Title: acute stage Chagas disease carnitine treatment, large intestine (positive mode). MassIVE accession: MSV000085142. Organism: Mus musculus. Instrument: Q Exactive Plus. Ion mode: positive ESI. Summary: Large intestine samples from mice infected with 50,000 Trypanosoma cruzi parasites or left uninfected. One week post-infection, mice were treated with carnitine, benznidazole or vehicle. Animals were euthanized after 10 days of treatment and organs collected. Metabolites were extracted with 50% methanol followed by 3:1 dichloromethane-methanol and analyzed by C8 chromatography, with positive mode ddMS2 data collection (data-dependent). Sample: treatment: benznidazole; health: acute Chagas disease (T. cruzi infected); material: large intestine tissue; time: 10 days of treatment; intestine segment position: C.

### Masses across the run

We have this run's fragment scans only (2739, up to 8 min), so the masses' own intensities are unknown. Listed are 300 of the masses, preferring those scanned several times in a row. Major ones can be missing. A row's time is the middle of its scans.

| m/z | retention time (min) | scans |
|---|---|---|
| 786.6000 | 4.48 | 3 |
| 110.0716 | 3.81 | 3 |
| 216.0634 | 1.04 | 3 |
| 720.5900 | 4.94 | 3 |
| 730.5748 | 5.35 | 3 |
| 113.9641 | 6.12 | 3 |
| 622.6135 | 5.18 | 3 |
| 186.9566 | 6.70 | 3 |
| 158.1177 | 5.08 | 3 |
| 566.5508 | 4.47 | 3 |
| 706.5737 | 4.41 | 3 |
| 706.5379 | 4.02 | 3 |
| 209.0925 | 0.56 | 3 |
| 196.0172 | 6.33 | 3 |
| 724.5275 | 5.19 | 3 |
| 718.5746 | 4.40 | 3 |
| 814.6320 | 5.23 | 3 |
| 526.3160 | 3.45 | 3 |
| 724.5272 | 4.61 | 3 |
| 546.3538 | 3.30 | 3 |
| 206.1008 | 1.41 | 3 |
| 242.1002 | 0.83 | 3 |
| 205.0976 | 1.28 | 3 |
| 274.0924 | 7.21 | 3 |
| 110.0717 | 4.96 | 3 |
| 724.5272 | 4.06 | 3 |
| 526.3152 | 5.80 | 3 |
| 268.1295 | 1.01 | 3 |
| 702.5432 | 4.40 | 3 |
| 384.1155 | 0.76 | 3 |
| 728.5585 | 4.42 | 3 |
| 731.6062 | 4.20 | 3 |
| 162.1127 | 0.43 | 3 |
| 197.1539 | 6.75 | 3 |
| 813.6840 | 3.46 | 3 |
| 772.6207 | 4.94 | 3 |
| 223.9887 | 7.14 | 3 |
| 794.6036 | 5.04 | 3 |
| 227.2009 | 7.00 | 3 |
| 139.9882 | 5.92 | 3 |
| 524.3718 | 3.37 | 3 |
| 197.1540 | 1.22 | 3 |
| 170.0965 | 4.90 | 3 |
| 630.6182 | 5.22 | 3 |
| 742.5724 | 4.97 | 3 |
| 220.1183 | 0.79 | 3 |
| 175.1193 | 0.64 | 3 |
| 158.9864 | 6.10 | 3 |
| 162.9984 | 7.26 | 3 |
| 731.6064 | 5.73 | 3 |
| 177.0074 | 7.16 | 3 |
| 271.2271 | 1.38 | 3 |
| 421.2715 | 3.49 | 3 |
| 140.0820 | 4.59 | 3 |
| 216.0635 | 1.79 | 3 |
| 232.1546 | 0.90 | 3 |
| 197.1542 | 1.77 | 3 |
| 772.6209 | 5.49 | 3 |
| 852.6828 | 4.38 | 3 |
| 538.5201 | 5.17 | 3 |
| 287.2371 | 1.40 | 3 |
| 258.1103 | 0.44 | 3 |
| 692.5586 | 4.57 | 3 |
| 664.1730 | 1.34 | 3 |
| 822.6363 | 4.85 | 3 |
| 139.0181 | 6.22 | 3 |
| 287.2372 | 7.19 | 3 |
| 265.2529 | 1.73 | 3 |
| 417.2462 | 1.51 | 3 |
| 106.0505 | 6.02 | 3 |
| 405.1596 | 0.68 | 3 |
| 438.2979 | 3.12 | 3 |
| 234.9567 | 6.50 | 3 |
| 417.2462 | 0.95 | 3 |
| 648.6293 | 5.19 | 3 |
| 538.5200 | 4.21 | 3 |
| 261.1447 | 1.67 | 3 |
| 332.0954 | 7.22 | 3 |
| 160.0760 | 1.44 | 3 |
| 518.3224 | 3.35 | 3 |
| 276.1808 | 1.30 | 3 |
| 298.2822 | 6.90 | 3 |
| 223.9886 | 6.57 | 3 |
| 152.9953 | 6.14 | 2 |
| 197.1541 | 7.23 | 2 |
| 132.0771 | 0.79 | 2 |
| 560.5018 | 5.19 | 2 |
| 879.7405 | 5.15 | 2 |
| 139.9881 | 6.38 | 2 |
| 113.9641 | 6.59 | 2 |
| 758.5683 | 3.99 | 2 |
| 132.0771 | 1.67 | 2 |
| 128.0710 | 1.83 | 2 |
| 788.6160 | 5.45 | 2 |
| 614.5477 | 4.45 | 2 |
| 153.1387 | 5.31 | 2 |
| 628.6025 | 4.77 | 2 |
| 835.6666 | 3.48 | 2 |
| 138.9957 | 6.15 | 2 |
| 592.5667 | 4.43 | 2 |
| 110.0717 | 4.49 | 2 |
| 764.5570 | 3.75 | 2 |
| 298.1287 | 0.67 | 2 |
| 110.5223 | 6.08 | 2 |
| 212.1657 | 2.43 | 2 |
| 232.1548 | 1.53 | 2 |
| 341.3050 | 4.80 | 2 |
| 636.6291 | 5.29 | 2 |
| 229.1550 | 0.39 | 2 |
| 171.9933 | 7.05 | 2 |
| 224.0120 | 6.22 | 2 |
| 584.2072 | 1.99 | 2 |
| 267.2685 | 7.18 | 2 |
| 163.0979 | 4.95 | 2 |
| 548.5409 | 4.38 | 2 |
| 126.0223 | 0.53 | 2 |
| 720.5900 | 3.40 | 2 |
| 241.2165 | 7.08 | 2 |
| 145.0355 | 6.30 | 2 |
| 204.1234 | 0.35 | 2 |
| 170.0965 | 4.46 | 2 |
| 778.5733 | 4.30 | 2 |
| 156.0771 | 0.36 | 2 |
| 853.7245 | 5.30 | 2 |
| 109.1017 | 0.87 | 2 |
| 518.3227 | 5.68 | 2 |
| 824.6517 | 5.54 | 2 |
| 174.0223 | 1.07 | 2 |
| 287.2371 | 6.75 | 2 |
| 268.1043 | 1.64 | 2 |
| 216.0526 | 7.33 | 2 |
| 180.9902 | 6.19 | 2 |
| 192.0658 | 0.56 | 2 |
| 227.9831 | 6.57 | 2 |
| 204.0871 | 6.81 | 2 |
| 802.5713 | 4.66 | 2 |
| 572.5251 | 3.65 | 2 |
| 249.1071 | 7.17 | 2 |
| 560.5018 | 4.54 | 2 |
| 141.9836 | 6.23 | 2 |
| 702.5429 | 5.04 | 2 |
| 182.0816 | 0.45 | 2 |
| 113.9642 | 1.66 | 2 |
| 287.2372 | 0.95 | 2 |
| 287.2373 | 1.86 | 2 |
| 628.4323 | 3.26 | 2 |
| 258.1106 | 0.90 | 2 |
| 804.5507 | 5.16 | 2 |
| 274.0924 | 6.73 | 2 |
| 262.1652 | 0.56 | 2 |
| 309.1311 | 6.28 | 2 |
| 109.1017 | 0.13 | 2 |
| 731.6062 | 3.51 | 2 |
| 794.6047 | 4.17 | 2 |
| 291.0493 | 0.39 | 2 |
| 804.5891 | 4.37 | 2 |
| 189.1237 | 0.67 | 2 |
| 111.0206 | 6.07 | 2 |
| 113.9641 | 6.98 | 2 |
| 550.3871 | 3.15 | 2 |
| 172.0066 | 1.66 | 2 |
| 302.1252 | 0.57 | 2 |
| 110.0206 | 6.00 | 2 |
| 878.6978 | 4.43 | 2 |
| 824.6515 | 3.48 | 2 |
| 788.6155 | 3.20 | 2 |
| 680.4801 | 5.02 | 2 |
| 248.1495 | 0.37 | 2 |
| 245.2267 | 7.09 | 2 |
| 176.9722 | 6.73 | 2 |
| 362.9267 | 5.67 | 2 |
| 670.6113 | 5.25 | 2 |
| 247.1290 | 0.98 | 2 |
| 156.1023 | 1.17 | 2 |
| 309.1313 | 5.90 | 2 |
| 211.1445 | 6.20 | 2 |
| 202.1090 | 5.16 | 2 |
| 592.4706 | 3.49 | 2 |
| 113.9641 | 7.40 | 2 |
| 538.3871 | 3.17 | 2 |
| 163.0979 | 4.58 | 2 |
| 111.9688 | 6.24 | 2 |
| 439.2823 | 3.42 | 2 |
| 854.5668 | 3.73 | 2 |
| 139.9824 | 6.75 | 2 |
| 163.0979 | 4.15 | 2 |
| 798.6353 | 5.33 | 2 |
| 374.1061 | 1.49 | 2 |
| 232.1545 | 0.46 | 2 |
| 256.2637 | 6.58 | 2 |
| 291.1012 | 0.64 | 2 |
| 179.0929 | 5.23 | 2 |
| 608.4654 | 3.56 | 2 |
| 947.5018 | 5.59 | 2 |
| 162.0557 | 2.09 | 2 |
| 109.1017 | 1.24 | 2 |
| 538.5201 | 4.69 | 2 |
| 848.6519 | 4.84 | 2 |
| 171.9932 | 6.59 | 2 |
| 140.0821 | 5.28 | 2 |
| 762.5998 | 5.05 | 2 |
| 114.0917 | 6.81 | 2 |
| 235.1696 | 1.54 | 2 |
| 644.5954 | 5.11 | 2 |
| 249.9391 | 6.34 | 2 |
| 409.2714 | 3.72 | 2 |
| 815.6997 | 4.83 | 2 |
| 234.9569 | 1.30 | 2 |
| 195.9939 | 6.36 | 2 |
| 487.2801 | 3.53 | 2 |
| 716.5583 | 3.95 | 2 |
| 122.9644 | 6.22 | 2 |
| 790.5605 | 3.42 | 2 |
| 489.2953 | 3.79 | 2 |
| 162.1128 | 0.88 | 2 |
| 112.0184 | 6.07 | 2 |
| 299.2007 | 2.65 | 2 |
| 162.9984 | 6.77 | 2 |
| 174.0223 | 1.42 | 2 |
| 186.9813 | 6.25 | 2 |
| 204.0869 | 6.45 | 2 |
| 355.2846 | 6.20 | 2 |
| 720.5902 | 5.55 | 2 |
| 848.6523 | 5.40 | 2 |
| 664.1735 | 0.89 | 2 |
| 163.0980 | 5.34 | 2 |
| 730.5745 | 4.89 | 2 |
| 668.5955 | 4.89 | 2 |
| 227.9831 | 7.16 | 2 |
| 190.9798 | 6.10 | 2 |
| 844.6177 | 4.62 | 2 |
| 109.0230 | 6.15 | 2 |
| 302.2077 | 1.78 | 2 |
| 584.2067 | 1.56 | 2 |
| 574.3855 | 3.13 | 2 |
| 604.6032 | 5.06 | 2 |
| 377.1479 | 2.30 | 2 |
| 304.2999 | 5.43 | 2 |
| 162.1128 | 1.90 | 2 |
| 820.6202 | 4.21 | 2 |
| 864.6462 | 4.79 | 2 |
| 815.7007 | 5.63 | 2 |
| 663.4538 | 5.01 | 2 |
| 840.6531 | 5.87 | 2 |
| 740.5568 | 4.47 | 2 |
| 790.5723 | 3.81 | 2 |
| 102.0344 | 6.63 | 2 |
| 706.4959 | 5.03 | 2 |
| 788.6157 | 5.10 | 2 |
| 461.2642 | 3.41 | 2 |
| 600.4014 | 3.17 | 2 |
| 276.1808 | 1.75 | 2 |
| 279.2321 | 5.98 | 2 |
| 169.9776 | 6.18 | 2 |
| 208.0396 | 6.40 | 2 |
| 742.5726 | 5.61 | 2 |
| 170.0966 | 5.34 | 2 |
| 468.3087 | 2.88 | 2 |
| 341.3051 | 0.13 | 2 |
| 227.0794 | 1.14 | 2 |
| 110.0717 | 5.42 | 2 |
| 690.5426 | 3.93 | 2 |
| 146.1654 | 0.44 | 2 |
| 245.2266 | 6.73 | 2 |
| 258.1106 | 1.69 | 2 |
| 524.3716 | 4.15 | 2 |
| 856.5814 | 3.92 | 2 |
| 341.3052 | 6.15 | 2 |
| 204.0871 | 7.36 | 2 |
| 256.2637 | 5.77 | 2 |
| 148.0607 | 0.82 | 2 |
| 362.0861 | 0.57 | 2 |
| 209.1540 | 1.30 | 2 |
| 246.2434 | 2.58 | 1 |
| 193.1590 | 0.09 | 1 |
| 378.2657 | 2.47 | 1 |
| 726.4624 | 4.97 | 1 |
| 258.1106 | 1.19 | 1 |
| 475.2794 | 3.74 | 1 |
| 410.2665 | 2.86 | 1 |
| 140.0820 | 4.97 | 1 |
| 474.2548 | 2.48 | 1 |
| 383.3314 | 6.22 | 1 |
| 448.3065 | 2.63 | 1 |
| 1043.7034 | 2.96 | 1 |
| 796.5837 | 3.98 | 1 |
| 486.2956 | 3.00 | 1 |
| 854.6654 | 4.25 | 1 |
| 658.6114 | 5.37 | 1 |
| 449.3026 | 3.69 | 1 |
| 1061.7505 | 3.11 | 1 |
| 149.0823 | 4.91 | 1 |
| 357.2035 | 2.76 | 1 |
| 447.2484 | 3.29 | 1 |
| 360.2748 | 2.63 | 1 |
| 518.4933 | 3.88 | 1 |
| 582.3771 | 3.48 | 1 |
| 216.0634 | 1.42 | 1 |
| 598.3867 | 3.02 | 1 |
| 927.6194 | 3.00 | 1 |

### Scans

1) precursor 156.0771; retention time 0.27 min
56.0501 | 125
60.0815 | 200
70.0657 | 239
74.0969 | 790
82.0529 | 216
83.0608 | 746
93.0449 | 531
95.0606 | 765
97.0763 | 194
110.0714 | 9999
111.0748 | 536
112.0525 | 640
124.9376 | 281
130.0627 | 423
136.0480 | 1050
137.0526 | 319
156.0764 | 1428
Formula C6H9N3O2, ion [M+H]+. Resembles histidine (NC(Cc1cnc[nH]1)C(=O)O) but not peak for peak; possibly an isomer.
Peaks:
- 156.0764: C6H10N3O2+ (precursor)
- 110.0714: C5H8N3+ loss of CH2O2
- 95.0606: C5H7N2+ loss of CH3NO2
- 93.0449: C5H5N2+ loss of CH5NO2
- 83.0608: C4H7N2+ loss of C2H3NO2

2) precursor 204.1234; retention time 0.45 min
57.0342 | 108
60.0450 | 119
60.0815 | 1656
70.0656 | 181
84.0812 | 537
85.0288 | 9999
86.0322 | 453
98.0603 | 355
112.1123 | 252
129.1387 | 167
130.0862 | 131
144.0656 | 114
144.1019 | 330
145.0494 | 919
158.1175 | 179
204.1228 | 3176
Acetylcarnitine, C9H18NO4, [M]+, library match (level 2). SMILES CC(=O)OC(CC(=O)O)C[N+](C)(C)C.
Peaks:
- 204.1228: C9H18NO4+ (precursor)
- 145.0494: C6H9O4+ loss of C3H9N
- 144.1019: C7H14NO2+ loss of C2H4O2
- 85.0288: C4H5O2+ acylcarnitine marker
- 60.0815: C3H10N+ protonated trimethylamine

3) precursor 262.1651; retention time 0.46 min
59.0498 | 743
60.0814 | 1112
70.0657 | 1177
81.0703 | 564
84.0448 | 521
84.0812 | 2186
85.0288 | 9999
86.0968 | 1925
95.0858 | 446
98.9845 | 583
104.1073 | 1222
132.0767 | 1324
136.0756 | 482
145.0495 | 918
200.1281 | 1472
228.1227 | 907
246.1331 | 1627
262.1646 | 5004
Lipid: CAR 5:0;O (C12H23NO5, [M+H]+). The places of the oxygens and of any double bond are not determined.
Peaks:
- 262.1646: C12H24NO5+ (precursor)
- 246.1331: C11H20NO5+ loss of CH4
- 228.1227: C11H18NO4+
- 200.1281: C10H18NO3+ loss of C2H6O2
- 145.0495: C6H9O4+
- 136.0756: C8H10NO+
- 104.1073: C5H14NO+
- 95.0858: C7H11+
- 86.0968: C5H12N+
- 85.0288: C4H5O2+
- 84.0812: C5H10N+
- 84.0448: C4H6NO+
- 81.0703: C6H9+
- 70.0657: C4H8N+
- 60.0814: C3H10N+
- 59.0498: C3H7O+

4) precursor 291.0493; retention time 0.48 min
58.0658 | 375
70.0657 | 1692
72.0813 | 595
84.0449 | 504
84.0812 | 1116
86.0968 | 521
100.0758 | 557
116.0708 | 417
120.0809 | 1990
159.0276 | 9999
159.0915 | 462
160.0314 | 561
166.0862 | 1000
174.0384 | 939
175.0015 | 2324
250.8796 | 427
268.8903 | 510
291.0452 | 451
Tentatively Deoxyinosine, O=c1[nH]cnc2c1ncn2C1CC(O)C(CO)O1 or a related isomer (C10H12N4O4, [M+K]+). Another ion of the same compound would help confirm this.
Peaks:
- 175.0015: C5H4KN4O+
- 166.0862: C9H12NO2+
- 159.0915: C10H11N2+
- 120.0809: C8H10N+
- 116.0708: C5H10NO2+
- 100.0758: C5H10NO+
- 84.0812: C5H10N+
- 84.0449: C4H6NO+
- 72.0813: C4H10N+
- 70.0657: C4H8N+

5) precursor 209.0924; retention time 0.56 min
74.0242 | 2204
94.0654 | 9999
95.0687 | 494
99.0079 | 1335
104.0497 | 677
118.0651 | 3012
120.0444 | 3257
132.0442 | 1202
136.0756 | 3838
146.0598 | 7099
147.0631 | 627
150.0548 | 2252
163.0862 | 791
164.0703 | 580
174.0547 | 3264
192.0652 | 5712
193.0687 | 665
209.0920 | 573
Kynurenine, C10H12N2O3, [M+H]+, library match (level 2). SMILES Nc1ccccc1C(=O)CC(N)C(=O)O. Class: Organic oxygen compounds / Organooxygen compounds.
Peaks:
- 209.0920: C10H13N2O3+ (precursor)
- 192.0652: C10H10NO3+ loss of NH3
- 174.0547: C10H8NO2+ loss of H2O + NH3
- 164.0703: C9H10NO2+ loss of CH3NO
- 163.0862: C9H11N2O+ loss of CH2O2
- 150.0548: C8H8NO2+ loss of C2H5NO
- 146.0598: C9H8NO+ loss of CH5NO2
- 136.0756: C8H10NO+ loss of C2H3NO2
- 132.0442: C8H6NO+ loss of C2H7NO2
- 120.0444: C7H6NO+ loss of C3H7NO2
- 118.0651: C8H8N+ loss of C2H5NO3
- 104.0497: C7H6N+
- 99.0079: C4H3O3+
- 94.0654: C6H8N+
- 74.0242: C2H4NO2+

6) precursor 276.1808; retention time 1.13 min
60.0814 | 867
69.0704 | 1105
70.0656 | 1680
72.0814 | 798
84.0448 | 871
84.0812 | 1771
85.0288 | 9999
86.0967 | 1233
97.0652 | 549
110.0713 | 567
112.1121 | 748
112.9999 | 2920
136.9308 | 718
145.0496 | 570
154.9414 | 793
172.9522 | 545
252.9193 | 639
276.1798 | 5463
Lipid: CAR 6:0;O (C13H25NO5, [M+H]+). Only the carbons, unsaturation and extra oxygens of the chain are known.
Peaks:
- 276.1798: C13H26NO5+ (precursor)
- 145.0496: C6H9O4+
- 112.1121: C7H14N+
- 97.0652: C6H9O+
- 86.0967: C5H12N+
- 85.0288: C4H5O2+
- 84.0812: C5H10N+
- 84.0448: C4H6NO+
- 72.0814: C4H10N+
- 70.0656: C4H8N+
- 69.0704: C5H9+
- 60.0814: C3H10N+

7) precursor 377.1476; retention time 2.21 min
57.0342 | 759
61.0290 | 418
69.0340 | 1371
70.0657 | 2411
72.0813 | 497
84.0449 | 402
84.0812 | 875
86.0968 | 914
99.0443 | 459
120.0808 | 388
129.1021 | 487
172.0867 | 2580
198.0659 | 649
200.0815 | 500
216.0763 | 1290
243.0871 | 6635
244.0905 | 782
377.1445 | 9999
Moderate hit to Riboflavin, Cc1cc2nc3c(=O)[nH]c(=O)nc-3n(CC(O)C(O)C(O)CO)c2cc1C; C17H20N4O6 as [M+H]+. The formula is firmer than the structure. (Pteridines and derivatives).
Peaks:
- 377.1445: C17H21N4O6+ (precursor)
- 216.0763: C11H10N3O2+
- 200.0815: C11H10N3O+
- 198.0659: C11H8N3O+
- 172.0867: C10H10N3+
- 99.0443: C5H7O2+
- 69.0340: C4H5O+
- 61.0290: C2H5O2+
- 57.0342: C3H5O+

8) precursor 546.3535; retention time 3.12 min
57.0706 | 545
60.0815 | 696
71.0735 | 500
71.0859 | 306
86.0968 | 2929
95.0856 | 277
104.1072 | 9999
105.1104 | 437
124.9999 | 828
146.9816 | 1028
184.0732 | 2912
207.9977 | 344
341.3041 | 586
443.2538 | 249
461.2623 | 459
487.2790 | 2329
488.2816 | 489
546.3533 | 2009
Tentative: LPC 18:0 (C26H54NO7P, [M+Na]+). Belongs to lysophosphatidylcholine.
Peaks:
- 546.3533: C26H54NNaO7P+ (precursor)
- 487.2790: C23H45NaO7P+ loss of C3H9N
- 146.9816: C2H5NaO4P+
- 104.1072: C5H14NO+
- 95.0856: C7H11+
- 86.0968: C5H12N+
- 71.0859: C5H11+
- 60.0815: C3H10N+
- 57.0706: C4H9+

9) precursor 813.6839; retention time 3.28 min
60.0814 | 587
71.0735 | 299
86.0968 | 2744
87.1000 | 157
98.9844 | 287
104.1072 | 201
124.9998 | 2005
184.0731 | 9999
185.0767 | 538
Lipid: SM 42:2;O2 (C47H93N2O6P, [M+H]+).
Peaks:
- 184.0731: C5H15NO4P+
- 124.9998: C2H6O4P+
- 86.0968: C5H12N+
- 60.0814: C3H10N+

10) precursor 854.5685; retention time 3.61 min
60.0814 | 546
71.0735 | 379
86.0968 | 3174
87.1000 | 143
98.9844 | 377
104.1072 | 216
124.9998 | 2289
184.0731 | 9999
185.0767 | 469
phosphatidylcholine; PC 42:10; C50H80NO8P; [M+H]+.
Peaks:
- 184.0731: C5H15NO4P+
- 124.9998: C2H6O4P+
- 86.0968: C5H12N+
- 60.0814: C3H10N+

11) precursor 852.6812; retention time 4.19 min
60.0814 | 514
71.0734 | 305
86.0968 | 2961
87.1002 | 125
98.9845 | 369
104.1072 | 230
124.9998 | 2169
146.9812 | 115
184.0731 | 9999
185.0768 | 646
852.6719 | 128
Level 3: PC O-42:4 | C50H94NO7P | [M+H]+.
Peaks:
- 184.0731: C5H15NO4P+
- 124.9998: C2H6O4P+
- 86.0968: C5H12N+
- 60.0814: C3H10N+

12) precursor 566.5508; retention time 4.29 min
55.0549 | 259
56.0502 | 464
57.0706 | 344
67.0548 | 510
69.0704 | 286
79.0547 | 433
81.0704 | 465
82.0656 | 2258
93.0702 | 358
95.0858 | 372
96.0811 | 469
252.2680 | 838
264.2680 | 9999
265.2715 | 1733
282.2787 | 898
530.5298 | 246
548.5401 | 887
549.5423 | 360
Lipid: Cer 18:1;O2/18:0 (C36H71NO3, [M+H]+).
Peaks:
- 548.5401: C36H70NO2+ loss of H2O
- 282.2787: C18H36NO+
- 264.2680: C18H34N+
- 252.2680: C17H34N+
- 96.0811: C6H10N+
- 82.0656: C5H8N+
- 81.0704: C6H9+
- 79.0547: C6H7+
- 67.0548: C5H7+
- 56.0502: C3H6N+

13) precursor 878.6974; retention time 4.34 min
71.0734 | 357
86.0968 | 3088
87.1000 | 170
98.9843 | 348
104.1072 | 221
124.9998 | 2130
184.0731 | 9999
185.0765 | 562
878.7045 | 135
Level 3: PC O-44:5 | C52H96NO7P | [M+H]+.
Peaks:
- 878.7045: C52H97NO7P+ (precursor)
- 184.0731: C5H15NO4P+
- 124.9998: C2H6O4P+
- 86.0968: C5H12N+

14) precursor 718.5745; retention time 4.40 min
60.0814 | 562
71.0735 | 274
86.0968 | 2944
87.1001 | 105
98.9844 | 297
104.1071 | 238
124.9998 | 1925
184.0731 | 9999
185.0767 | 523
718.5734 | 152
Lipid: PC O-32:1 (C40H80NO7P, [M+H]+).
Peaks:
- 718.5734: C40H81NO7P+ (precursor)
- 184.0731: C5H15NO4P+
- 124.9998: C2H6O4P+
- 86.0968: C5H12N+
- 60.0814: C3H10N+

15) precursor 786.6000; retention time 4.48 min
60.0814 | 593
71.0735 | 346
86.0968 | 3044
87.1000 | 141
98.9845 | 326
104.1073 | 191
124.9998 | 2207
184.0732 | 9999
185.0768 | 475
phosphatidylcholine; PC 36:2; C44H84NO8P; [M+H]+. Only the total of carbons and double bonds is known.
Peaks:
- 184.0732: C5H15NO4P+
- 124.9998: C2H6O4P+
- 86.0968: C5H12N+
- 60.0814: C3H10N+

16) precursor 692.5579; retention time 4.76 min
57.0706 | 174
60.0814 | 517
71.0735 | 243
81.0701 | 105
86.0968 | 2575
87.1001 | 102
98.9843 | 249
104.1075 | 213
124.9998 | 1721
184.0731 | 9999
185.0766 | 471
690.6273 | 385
Lipid: PC O-30:0 (C38H78NO7P, [M+H]+). Only the total of carbons and double bonds is known.
Peaks:
- 184.0731: C5H15NO4P+
- 124.9998: C2H6O4P+
- 86.0968: C5H12N+
- 60.0814: C3H10N+

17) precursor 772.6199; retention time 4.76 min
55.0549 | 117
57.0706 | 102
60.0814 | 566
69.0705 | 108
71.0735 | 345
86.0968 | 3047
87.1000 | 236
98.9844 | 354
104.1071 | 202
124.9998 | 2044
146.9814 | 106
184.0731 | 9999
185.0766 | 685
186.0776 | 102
Lipid: PC O-36:2 (C44H86NO7P, [M+H]+). Only the total of carbons and double bonds is known.
Peaks:
- 184.0731: C5H15NO4P+
- 124.9998: C2H6O4P+
- 86.0968: C5H12N+
- 60.0814: C3H10N+

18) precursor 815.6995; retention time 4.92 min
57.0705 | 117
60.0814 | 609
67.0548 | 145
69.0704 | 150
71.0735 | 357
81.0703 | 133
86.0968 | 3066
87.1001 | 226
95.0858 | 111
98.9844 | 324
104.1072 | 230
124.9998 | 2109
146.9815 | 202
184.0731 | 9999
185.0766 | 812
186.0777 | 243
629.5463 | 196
Lipid SM 42:1;O2 (C47H95N2O6P, [M+H]+); chains and positions are not fixed.
Peaks:
- 184.0731: C5H15NO4P+
- 124.9998: C2H6O4P+
- 86.0968: C5H12N+
- 60.0814: C3H10N+

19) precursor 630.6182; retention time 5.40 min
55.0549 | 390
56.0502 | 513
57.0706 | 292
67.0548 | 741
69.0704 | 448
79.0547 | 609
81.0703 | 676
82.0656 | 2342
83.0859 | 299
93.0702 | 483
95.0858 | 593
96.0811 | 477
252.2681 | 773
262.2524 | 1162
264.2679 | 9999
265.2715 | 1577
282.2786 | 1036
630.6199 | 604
ceramide; Cer 18:1;O2/24:1; C42H81NO3; [M+H-H2O]+. Double-bond positions are not determined.
Peaks:
- 630.6199: C42H80NO2+ (precursor)
- 282.2786: C18H36NO+
- 264.2679: C18H34N+
- 262.2524: C18H32N+
- 252.2681: C17H34N+
- 96.0811: C6H10N+
- 95.0858: C7H11+
- 93.0702: C7H9+
- 82.0656: C5H8N+
- 81.0703: C6H9+
- 79.0547: C6H7+
- 69.0704: C5H9+
- 67.0548: C5H7+
- 56.0502: C3H6N+

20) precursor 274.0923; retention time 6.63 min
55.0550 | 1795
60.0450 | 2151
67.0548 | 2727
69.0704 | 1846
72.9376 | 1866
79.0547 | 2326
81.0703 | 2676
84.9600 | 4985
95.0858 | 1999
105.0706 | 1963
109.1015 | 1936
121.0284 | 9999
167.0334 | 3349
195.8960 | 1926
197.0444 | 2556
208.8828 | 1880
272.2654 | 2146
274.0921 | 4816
Tentatively 5-N-Acetyl-2-deoxy-2,3-didehydro-neuraminic acid, CC(=O)NC1C(O)C=C(C(=O)O)OC1C(O)C(O)CO or a related isomer (C11H17NO8, [M+H-H2O]+).
Peaks:
- 274.0921: C11H16NO7+ (precursor)
- 197.0444: C9H9O5+ loss of C2H7NO2
- 167.0334: C8H7O4+
- 121.0284: C7H5O2+
- 109.1015: C8H13+
- 105.0706: C8H9+
- 95.0858: C7H11+
- 81.0703: C6H9+
- 79.0547: C6H7+
- 69.0704: C5H9+
- 67.0548: C5H7+
- 60.0450: C2H6NO+
- 55.0550: C4H7+
Chance of each structure for C11H17NO8 [M+H-H2O]+:
- 5-N-Acetyl-2-deoxy-2,3-didehydro-neuraminic acid, CC(=O)NC1C(O)C=C(C(=O)O)OC1C(O)C(O)CO (0.48)
- CC(=O)NC1C2CC(O)(OC1C(O)C(O)CO)C(=O)O2 (0.06)
- other (0.46)

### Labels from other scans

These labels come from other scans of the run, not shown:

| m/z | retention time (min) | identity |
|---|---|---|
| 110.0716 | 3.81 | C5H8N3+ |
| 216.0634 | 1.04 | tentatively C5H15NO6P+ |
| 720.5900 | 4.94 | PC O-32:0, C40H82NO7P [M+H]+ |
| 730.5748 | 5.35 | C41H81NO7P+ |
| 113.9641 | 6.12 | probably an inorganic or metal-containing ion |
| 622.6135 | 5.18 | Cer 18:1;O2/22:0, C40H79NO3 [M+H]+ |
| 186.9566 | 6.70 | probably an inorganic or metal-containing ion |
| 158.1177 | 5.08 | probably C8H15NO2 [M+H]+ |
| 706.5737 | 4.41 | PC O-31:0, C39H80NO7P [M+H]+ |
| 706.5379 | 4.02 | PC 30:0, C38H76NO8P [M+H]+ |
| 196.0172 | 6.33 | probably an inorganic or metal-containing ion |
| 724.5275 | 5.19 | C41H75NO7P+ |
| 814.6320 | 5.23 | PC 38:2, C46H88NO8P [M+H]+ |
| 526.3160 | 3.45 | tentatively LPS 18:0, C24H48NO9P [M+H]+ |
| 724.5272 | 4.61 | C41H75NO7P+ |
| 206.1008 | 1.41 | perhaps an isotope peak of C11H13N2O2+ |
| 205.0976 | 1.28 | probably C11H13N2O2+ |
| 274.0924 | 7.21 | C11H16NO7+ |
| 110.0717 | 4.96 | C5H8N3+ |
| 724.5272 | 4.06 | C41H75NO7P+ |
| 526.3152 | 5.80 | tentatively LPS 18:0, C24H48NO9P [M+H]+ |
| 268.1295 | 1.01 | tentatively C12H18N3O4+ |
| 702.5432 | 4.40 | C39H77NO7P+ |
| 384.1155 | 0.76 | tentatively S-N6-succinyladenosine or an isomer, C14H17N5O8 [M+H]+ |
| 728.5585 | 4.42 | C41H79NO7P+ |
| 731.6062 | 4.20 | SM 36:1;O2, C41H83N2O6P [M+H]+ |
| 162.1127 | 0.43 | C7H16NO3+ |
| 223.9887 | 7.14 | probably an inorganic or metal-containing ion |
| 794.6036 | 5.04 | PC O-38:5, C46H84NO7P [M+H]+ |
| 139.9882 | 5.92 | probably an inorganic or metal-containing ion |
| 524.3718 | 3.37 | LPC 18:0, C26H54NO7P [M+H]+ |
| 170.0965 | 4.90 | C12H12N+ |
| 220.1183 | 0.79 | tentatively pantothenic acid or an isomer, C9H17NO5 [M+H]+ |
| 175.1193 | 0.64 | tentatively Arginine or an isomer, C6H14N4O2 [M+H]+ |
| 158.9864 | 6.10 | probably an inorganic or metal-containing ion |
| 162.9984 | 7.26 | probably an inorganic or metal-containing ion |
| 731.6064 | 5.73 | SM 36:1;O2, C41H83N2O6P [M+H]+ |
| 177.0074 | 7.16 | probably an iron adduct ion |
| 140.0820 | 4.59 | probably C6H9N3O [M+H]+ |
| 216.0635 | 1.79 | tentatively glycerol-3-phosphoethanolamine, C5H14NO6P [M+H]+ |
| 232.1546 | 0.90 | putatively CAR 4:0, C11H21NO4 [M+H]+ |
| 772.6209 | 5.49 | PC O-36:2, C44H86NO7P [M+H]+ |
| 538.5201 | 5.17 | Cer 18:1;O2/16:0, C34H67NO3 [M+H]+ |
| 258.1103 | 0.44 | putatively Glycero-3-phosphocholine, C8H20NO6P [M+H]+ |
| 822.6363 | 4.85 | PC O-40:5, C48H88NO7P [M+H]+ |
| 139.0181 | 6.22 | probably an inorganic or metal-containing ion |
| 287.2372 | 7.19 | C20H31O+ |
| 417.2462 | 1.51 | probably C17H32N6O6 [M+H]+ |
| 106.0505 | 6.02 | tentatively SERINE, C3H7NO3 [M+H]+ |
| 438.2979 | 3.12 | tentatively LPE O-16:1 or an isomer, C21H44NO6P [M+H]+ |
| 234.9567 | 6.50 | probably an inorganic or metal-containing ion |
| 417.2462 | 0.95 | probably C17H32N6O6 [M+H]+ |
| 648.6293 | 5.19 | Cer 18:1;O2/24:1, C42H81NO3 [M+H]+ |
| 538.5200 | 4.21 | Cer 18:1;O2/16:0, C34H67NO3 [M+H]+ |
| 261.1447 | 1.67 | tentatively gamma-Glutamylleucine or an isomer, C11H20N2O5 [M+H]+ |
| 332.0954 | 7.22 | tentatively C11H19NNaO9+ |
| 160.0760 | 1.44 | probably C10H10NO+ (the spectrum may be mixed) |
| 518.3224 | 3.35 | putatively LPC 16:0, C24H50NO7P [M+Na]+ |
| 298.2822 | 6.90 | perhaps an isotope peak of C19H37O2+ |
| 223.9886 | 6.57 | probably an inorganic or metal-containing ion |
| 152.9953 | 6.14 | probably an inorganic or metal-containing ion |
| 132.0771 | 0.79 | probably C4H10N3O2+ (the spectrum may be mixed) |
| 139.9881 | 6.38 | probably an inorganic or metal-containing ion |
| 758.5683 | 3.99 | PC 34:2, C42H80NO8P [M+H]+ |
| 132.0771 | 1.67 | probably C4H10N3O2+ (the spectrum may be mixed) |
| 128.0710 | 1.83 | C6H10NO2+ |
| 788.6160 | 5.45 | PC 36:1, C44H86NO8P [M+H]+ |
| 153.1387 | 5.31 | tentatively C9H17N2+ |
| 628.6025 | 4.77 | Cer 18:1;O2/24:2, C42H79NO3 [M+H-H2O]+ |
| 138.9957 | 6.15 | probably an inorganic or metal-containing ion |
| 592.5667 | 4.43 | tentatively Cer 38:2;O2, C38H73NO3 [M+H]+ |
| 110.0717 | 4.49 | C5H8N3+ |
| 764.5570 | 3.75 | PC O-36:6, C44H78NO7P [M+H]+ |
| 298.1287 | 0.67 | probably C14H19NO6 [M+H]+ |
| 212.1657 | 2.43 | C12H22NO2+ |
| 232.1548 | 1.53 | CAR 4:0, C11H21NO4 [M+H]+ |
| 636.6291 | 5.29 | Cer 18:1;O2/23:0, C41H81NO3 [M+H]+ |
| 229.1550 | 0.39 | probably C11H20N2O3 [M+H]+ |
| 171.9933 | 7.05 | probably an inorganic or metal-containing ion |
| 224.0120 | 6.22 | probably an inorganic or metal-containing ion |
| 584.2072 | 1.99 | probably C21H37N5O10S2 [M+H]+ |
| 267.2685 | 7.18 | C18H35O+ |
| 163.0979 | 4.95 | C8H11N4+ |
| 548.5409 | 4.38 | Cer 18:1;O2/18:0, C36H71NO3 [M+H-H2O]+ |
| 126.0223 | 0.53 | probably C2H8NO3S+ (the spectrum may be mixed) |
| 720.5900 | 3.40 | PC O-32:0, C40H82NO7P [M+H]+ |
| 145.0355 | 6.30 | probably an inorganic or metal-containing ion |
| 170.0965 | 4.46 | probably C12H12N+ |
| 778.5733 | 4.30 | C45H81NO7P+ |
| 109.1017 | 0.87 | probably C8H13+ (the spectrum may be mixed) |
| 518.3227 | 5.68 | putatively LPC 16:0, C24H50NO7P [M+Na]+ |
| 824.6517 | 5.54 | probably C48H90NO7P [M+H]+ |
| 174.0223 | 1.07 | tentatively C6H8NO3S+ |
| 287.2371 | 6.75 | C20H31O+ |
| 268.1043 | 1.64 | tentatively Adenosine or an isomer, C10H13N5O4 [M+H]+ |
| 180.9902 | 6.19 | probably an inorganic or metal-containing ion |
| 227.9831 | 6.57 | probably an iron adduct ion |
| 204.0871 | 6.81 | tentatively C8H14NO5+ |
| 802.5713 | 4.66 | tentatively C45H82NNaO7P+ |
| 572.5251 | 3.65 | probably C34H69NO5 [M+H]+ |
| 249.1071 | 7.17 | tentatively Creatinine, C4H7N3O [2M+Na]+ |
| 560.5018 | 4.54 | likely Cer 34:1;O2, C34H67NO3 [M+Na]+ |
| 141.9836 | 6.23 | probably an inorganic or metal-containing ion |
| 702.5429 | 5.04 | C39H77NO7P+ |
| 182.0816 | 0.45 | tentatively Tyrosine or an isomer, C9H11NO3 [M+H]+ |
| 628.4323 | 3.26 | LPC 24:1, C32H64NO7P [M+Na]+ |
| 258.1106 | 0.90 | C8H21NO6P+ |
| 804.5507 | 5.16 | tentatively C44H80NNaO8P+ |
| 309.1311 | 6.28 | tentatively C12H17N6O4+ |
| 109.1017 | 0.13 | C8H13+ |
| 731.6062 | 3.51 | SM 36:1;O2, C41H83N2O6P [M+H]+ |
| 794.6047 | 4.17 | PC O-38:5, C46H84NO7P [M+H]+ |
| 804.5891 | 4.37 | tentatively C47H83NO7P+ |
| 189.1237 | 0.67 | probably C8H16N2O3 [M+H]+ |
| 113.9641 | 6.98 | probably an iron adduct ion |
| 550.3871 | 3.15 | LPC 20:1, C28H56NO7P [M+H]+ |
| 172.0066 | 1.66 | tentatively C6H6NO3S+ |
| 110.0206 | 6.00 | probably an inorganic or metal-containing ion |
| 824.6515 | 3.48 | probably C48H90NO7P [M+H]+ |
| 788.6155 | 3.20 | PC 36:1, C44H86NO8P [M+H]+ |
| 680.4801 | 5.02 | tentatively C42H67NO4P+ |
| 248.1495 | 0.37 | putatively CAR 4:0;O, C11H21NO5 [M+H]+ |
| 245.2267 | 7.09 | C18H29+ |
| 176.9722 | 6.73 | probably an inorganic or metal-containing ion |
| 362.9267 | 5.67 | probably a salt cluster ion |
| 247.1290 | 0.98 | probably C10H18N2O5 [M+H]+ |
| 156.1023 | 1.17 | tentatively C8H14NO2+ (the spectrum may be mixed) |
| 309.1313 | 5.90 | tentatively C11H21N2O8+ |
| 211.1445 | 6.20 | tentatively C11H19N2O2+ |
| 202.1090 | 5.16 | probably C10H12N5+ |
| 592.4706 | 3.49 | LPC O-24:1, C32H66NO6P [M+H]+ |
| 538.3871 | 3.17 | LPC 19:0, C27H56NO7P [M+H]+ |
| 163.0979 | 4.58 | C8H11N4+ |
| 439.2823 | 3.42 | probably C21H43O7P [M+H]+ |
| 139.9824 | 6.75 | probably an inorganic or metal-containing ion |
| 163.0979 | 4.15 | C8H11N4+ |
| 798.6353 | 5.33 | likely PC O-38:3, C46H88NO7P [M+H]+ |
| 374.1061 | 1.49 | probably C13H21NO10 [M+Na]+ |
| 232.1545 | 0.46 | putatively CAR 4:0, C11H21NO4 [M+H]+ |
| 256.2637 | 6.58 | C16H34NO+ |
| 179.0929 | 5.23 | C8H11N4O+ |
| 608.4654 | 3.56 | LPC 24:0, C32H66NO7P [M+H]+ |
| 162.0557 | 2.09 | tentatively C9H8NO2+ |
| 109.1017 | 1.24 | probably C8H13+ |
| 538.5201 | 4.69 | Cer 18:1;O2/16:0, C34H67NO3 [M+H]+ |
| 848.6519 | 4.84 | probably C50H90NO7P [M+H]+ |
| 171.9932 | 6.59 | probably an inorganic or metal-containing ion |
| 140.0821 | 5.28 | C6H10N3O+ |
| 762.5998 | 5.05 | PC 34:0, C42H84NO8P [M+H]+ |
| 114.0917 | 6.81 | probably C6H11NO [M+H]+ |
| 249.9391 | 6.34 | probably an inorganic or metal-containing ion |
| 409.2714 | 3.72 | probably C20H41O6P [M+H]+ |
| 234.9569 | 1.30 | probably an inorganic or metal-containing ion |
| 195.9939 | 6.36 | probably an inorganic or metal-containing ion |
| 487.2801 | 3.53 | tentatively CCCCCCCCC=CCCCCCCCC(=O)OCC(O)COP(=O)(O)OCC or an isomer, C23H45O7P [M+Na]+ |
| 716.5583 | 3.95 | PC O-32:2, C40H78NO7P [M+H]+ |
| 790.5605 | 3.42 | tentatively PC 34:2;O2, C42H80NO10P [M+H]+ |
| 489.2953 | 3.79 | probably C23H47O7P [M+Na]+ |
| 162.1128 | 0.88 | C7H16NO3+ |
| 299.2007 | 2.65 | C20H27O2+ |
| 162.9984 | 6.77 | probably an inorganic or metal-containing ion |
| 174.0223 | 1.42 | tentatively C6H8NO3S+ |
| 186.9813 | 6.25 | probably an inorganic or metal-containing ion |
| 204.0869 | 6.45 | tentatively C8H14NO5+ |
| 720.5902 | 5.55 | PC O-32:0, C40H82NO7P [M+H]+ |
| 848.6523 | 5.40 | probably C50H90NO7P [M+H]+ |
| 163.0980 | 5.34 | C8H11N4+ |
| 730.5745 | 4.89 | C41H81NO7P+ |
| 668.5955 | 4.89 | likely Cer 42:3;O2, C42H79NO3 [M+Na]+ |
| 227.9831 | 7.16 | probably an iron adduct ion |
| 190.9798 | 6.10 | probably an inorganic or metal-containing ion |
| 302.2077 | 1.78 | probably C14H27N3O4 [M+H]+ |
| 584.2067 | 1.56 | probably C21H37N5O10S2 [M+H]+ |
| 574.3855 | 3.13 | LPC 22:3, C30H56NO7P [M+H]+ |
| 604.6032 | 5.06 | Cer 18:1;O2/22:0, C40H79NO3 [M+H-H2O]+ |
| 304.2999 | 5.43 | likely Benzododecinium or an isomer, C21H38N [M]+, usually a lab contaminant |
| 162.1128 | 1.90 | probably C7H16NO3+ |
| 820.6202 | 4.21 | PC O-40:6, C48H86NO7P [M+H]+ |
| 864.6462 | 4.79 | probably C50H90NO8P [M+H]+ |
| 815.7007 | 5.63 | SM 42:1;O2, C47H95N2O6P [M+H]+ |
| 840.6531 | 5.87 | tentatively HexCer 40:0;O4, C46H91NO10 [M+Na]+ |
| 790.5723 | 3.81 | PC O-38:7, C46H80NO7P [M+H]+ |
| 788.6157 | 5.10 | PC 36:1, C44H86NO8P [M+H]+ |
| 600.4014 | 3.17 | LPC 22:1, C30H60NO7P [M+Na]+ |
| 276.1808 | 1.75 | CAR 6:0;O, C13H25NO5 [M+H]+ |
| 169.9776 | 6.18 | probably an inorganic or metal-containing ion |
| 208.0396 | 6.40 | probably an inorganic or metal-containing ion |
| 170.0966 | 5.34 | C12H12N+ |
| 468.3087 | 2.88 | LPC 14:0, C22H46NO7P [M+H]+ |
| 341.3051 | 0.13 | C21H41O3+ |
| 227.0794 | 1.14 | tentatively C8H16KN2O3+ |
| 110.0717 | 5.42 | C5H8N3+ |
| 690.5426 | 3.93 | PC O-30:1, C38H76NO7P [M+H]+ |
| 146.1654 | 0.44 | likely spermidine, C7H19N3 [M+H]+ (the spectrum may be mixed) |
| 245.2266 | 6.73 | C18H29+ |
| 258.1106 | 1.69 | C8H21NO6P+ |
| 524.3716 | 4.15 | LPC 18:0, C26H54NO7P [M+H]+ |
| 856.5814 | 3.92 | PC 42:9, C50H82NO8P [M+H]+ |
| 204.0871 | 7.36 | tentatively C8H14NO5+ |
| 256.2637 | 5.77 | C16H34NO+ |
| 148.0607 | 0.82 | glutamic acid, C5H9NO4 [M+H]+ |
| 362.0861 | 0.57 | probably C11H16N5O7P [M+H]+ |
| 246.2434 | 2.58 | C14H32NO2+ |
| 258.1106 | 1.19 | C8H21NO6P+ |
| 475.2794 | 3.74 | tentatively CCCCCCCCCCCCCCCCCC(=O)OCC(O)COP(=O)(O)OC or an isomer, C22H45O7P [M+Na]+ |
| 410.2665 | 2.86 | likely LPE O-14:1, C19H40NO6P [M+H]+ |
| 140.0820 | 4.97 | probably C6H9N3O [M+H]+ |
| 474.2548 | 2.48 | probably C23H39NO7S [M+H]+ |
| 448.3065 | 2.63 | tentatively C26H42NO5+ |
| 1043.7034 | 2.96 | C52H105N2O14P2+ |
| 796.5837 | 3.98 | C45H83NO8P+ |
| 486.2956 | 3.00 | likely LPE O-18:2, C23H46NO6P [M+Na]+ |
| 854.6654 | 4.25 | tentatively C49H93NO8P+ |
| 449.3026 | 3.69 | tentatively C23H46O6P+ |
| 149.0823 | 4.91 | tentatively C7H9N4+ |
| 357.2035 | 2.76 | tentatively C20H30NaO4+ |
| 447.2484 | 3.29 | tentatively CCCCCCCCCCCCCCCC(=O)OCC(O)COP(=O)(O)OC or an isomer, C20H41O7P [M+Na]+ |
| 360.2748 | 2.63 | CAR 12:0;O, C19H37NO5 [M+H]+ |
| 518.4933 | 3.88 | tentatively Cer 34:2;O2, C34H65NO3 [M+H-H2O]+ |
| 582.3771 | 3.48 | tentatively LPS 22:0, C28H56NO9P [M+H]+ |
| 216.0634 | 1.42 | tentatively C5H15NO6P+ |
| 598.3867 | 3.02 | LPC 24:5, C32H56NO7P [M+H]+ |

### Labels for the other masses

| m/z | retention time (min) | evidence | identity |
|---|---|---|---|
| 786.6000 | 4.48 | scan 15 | PC 36:2, C44H84NO8P [M+H]+ |
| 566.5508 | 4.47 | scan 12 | Cer 18:1;O2/18:0, C36H71NO3 [M+H]+ |
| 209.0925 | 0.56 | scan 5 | putatively Kynurenine, C10H12N2O3 [M+H]+ |
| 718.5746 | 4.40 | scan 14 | PC O-32:1, C40H80NO7P [M+H]+ |
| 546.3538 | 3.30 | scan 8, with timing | probably [M+Na]+ of the molecule that gives 524.3718 (LPC 18:0) |
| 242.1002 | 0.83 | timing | probably [M+Na]+ of the molecule that gives 220.1183 (tentatively pantothenic acid or an isomer) |
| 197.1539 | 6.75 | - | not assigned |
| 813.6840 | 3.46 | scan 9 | SM 42:2;O2, C47H93N2O6P [M+H]+ |
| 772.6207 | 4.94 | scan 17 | PC O-36:2, C44H86NO7P [M+H]+ |
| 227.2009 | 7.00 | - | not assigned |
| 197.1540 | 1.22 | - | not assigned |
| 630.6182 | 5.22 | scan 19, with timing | probably [M+H-H2O]+ of the molecule that gives 648.6293 (Cer 18:1;O2/24:1) |
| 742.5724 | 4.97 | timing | probably [M+Na]+ of the molecule that gives 720.5900 (PC O-32:0) |
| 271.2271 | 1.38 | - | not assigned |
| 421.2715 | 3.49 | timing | probably [M+H-H2O]+ of the molecule that gives 439.2823 (C21H43O7P) |
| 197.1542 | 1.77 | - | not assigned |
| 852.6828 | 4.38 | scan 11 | PC O-42:4, C50H94NO7P [M+H]+ |
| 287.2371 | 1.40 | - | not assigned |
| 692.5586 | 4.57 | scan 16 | PC O-30:0, C38H78NO7P [M+H]+ |
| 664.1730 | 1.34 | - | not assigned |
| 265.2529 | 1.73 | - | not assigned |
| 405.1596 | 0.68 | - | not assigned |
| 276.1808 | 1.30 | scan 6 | CAR 6:0;O, C13H25NO5 [M+H]+ |
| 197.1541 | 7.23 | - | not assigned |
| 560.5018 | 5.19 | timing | probably [M+Na]+ of the molecule that gives 538.5201 (Cer 18:1;O2/16:0) |
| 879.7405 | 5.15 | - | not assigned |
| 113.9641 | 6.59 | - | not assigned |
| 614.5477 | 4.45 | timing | probably [M+Na]+ of the molecule that gives 592.5667 (tentatively Cer 38:2;O2) |
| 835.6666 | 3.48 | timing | probably [M+Na]+ of the molecule that gives 813.6840 (SM 42:2;O2) |
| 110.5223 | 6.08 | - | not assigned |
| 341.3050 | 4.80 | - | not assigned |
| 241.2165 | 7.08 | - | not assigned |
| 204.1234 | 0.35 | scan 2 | putatively Acetylcarnitine, C9H18NO4 [M]+ |
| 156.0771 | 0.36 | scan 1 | tentatively histidine or an isomer, C6H9N3O2 [M+H]+ |
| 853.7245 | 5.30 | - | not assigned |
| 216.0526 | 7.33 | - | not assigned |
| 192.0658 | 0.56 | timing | probably [M+H-NH3]+ of the molecule that gives 209.0925 (putatively Kynurenine) |
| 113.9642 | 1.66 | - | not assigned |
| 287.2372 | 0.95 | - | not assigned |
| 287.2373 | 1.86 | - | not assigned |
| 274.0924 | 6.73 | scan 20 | tentatively 5-N-Acetyl-2-deoxy-2,3-didehydro-neuraminic acid or an isomer, C11H17NO8 [M+H-H2O]+ |
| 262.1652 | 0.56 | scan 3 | CAR 5:0;O, C12H23NO5 [M+H]+ |
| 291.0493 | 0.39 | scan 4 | tentatively Deoxyinosine or an isomer, C10H12N4O4 [M+K]+ |
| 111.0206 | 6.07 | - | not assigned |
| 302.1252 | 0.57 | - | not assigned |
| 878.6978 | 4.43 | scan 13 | PC O-44:5, C52H96NO7P [M+H]+ |
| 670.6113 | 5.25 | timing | probably [M+Na]+ of the molecule that gives 648.6293 (Cer 18:1;O2/24:1) |
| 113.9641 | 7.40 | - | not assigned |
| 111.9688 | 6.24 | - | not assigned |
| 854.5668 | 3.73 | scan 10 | PC 42:10, C50H80NO8P [M+H]+ |
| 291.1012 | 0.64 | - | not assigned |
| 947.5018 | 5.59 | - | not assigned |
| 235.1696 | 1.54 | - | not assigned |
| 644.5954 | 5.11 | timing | probably [M+Na]+ of the molecule that gives 622.6135 (Cer 18:1;O2/22:0) |
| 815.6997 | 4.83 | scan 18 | SM 42:1;O2, C47H95N2O6P [M+H]+ |
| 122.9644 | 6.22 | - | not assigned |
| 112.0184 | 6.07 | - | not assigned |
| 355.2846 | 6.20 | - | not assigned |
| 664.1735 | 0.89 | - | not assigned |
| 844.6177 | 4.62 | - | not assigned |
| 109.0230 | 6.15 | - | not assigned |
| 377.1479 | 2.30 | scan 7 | tentatively Riboflavin or an isomer, C17H20N4O6 [M+H]+ |
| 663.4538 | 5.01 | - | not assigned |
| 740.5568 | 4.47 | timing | probably [M+Na]+ of the molecule that gives 718.5746 (PC O-32:1) |
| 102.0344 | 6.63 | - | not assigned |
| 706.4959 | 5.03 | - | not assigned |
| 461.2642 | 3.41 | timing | probably [M+Na]+ of the molecule that gives 439.2823 (C21H43O7P) |
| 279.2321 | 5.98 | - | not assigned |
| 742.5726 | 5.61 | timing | probably [M+Na]+ of the molecule that gives 720.5902 (PC O-32:0) |
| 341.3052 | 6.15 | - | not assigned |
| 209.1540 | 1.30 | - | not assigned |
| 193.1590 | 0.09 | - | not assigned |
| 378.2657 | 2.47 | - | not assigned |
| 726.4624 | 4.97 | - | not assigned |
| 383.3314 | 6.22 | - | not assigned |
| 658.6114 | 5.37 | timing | probably [M+Na]+ of the molecule that gives 636.6291 (Cer 18:1;O2/23:0) |
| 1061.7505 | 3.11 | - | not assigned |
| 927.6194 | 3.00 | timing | probably [2M+H]+ of the molecule that gives 486.2956 (likely LPE O-18:2) |

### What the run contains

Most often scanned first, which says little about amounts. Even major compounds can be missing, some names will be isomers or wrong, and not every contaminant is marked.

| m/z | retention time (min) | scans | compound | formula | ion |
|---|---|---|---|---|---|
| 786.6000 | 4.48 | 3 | PC 36:2 | C44H84NO8P | [M+H]+ |
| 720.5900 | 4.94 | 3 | PC O-32:0 | C40H82NO7P | [M+H]+ |
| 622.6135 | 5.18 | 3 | Cer 18:1;O2/22:0 | C40H79NO3 | [M+H]+ |
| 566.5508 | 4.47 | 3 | Cer 18:1;O2/18:0 | C36H71NO3 | [M+H]+ |
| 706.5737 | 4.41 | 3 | PC O-31:0 | C39H80NO7P | [M+H]+ |
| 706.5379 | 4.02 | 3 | PC 30:0 | C38H76NO8P | [M+H]+ |
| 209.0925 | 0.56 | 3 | putatively Kynurenine | C10H12N2O3 | [M+H]+ |
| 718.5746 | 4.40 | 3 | PC O-32:1 | C40H80NO7P | [M+H]+ |
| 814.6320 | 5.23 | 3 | PC 38:2 | C46H88NO8P | [M+H]+ |
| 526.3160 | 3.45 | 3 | tentatively LPS 18:0 | C24H48NO9P | [M+H]+ |
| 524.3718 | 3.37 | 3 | LPC 18:0 | C26H54NO7P | [M+H]+ |
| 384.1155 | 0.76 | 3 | tentatively S-N6-succinyladenosine or an isomer | C14H17N5O8 | [M+H]+ |
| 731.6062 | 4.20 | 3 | SM 36:1;O2 | C41H83N2O6P | [M+H]+ |
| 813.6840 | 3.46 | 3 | SM 42:2;O2 | C47H93N2O6P | [M+H]+ |
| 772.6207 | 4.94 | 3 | PC O-36:2 | C44H86NO7P | [M+H]+ |
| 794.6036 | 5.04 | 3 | PC O-38:5 | C46H84NO7P | [M+H]+ |
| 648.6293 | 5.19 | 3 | Cer 18:1;O2/24:1 | C42H81NO3 | [M+H]+ |
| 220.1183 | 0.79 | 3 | tentatively pantothenic acid or an isomer | C9H17NO5 | [M+H]+ |
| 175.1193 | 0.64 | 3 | tentatively Arginine or an isomer | C6H14N4O2 | [M+H]+ |
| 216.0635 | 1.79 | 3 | tentatively glycerol-3-phosphoethanolamine | C5H14NO6P | [M+H]+ |
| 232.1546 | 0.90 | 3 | putatively CAR 4:0 | C11H21NO4 | [M+H]+ |
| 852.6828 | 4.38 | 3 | PC O-42:4 | C50H94NO7P | [M+H]+ |
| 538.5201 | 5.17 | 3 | Cer 18:1;O2/16:0 | C34H67NO3 | [M+H]+ |
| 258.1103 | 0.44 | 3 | putatively Glycero-3-phosphocholine | C8H20NO6P | [M+H]+ |
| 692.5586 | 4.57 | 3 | PC O-30:0 | C38H78NO7P | [M+H]+ |
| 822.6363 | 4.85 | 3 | PC O-40:5 | C48H88NO7P | [M+H]+ |
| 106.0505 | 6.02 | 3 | tentatively SERINE | C3H7NO3 | [M+H]+ |
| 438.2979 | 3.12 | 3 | tentatively LPE O-16:1 or an isomer | C21H44NO6P | [M+H]+ |
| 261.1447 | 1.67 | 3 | tentatively gamma-Glutamylleucine or an isomer | C11H20N2O5 | [M+H]+ |
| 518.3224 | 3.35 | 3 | putatively LPC 16:0 | C24H50NO7P | [M+Na]+ |
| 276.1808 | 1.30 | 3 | CAR 6:0;O | C13H25NO5 | [M+H]+ |
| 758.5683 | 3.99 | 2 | PC 34:2 | C42H80NO8P | [M+H]+ |
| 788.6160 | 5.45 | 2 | PC 36:1 | C44H86NO8P | [M+H]+ |
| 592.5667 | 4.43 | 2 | tentatively Cer 38:2;O2 | C38H73NO3 | [M+H]+ |
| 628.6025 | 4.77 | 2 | Cer 18:1;O2/24:2 | C42H79NO3 | [M+H-H2O]+ |
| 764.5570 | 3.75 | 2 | PC O-36:6 | C44H78NO7P | [M+H]+ |
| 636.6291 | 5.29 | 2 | Cer 18:1;O2/23:0 | C41H81NO3 | [M+H]+ |
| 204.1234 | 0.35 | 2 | putatively Acetylcarnitine | C9H18NO4 | [M]+ |
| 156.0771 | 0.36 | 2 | tentatively histidine or an isomer | C6H9N3O2 | [M+H]+ |
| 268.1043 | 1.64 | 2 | tentatively Adenosine or an isomer | C10H13N5O4 | [M+H]+ |
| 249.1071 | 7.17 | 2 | tentatively Creatinine | C4H7N3O | [2M+Na]+ |
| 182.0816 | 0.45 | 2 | tentatively Tyrosine or an isomer | C9H11NO3 | [M+H]+ |
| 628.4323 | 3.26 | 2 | LPC 24:1 | C32H64NO7P | [M+Na]+ |
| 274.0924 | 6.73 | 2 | tentatively 5-N-Acetyl-2-deoxy-2,3-didehydro-neuraminic acid or an isomer | C11H17NO8 | [M+H-H2O]+ |
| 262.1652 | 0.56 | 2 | CAR 5:0;O | C12H23NO5 | [M+H]+ |
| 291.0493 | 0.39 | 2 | tentatively Deoxyinosine or an isomer | C10H12N4O4 | [M+K]+ |
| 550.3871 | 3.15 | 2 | LPC 20:1 | C28H56NO7P | [M+H]+ |
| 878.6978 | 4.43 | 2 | PC O-44:5 | C52H96NO7P | [M+H]+ |
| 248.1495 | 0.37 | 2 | putatively CAR 4:0;O | C11H21NO5 | [M+H]+ |
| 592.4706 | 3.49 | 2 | LPC O-24:1 | C32H66NO6P | [M+H]+ |
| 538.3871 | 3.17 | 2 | LPC 19:0 | C27H56NO7P | [M+H]+ |
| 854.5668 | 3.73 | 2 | PC 42:10 | C50H80NO8P | [M+H]+ |
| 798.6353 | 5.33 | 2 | likely PC O-38:3 | C46H88NO7P | [M+H]+ |
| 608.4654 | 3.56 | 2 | LPC 24:0 | C32H66NO7P | [M+H]+ |
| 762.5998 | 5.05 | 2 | PC 34:0 | C42H84NO8P | [M+H]+ |
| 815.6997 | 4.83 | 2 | SM 42:1;O2 | C47H95N2O6P | [M+H]+ |
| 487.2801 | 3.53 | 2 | tentatively CCCCCCCCC=CCCCCCCCC(=O)OCC(O)COP(=O)(O)OCC or an isomer | C23H45O7P | [M+Na]+ |
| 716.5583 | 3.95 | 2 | PC O-32:2 | C40H78NO7P | [M+H]+ |
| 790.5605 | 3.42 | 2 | tentatively PC 34:2;O2 | C42H80NO10P | [M+H]+ |
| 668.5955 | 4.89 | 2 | likely Cer 42:3;O2 | C42H79NO3 | [M+Na]+ |
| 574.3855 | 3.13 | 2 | LPC 22:3 | C30H56NO7P | [M+H]+ |
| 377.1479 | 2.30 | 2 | tentatively Riboflavin or an isomer | C17H20N4O6 | [M+H]+ |
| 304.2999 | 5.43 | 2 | likely Benzododecinium or an isomer, usually a lab contaminant | C21H38N | [M]+ |
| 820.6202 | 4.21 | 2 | PC O-40:6 | C48H86NO7P | [M+H]+ |
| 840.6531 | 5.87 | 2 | tentatively HexCer 40:0;O4 | C46H91NO10 | [M+Na]+ |
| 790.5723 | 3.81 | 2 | PC O-38:7 | C46H80NO7P | [M+H]+ |
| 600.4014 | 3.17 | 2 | LPC 22:1 | C30H60NO7P | [M+Na]+ |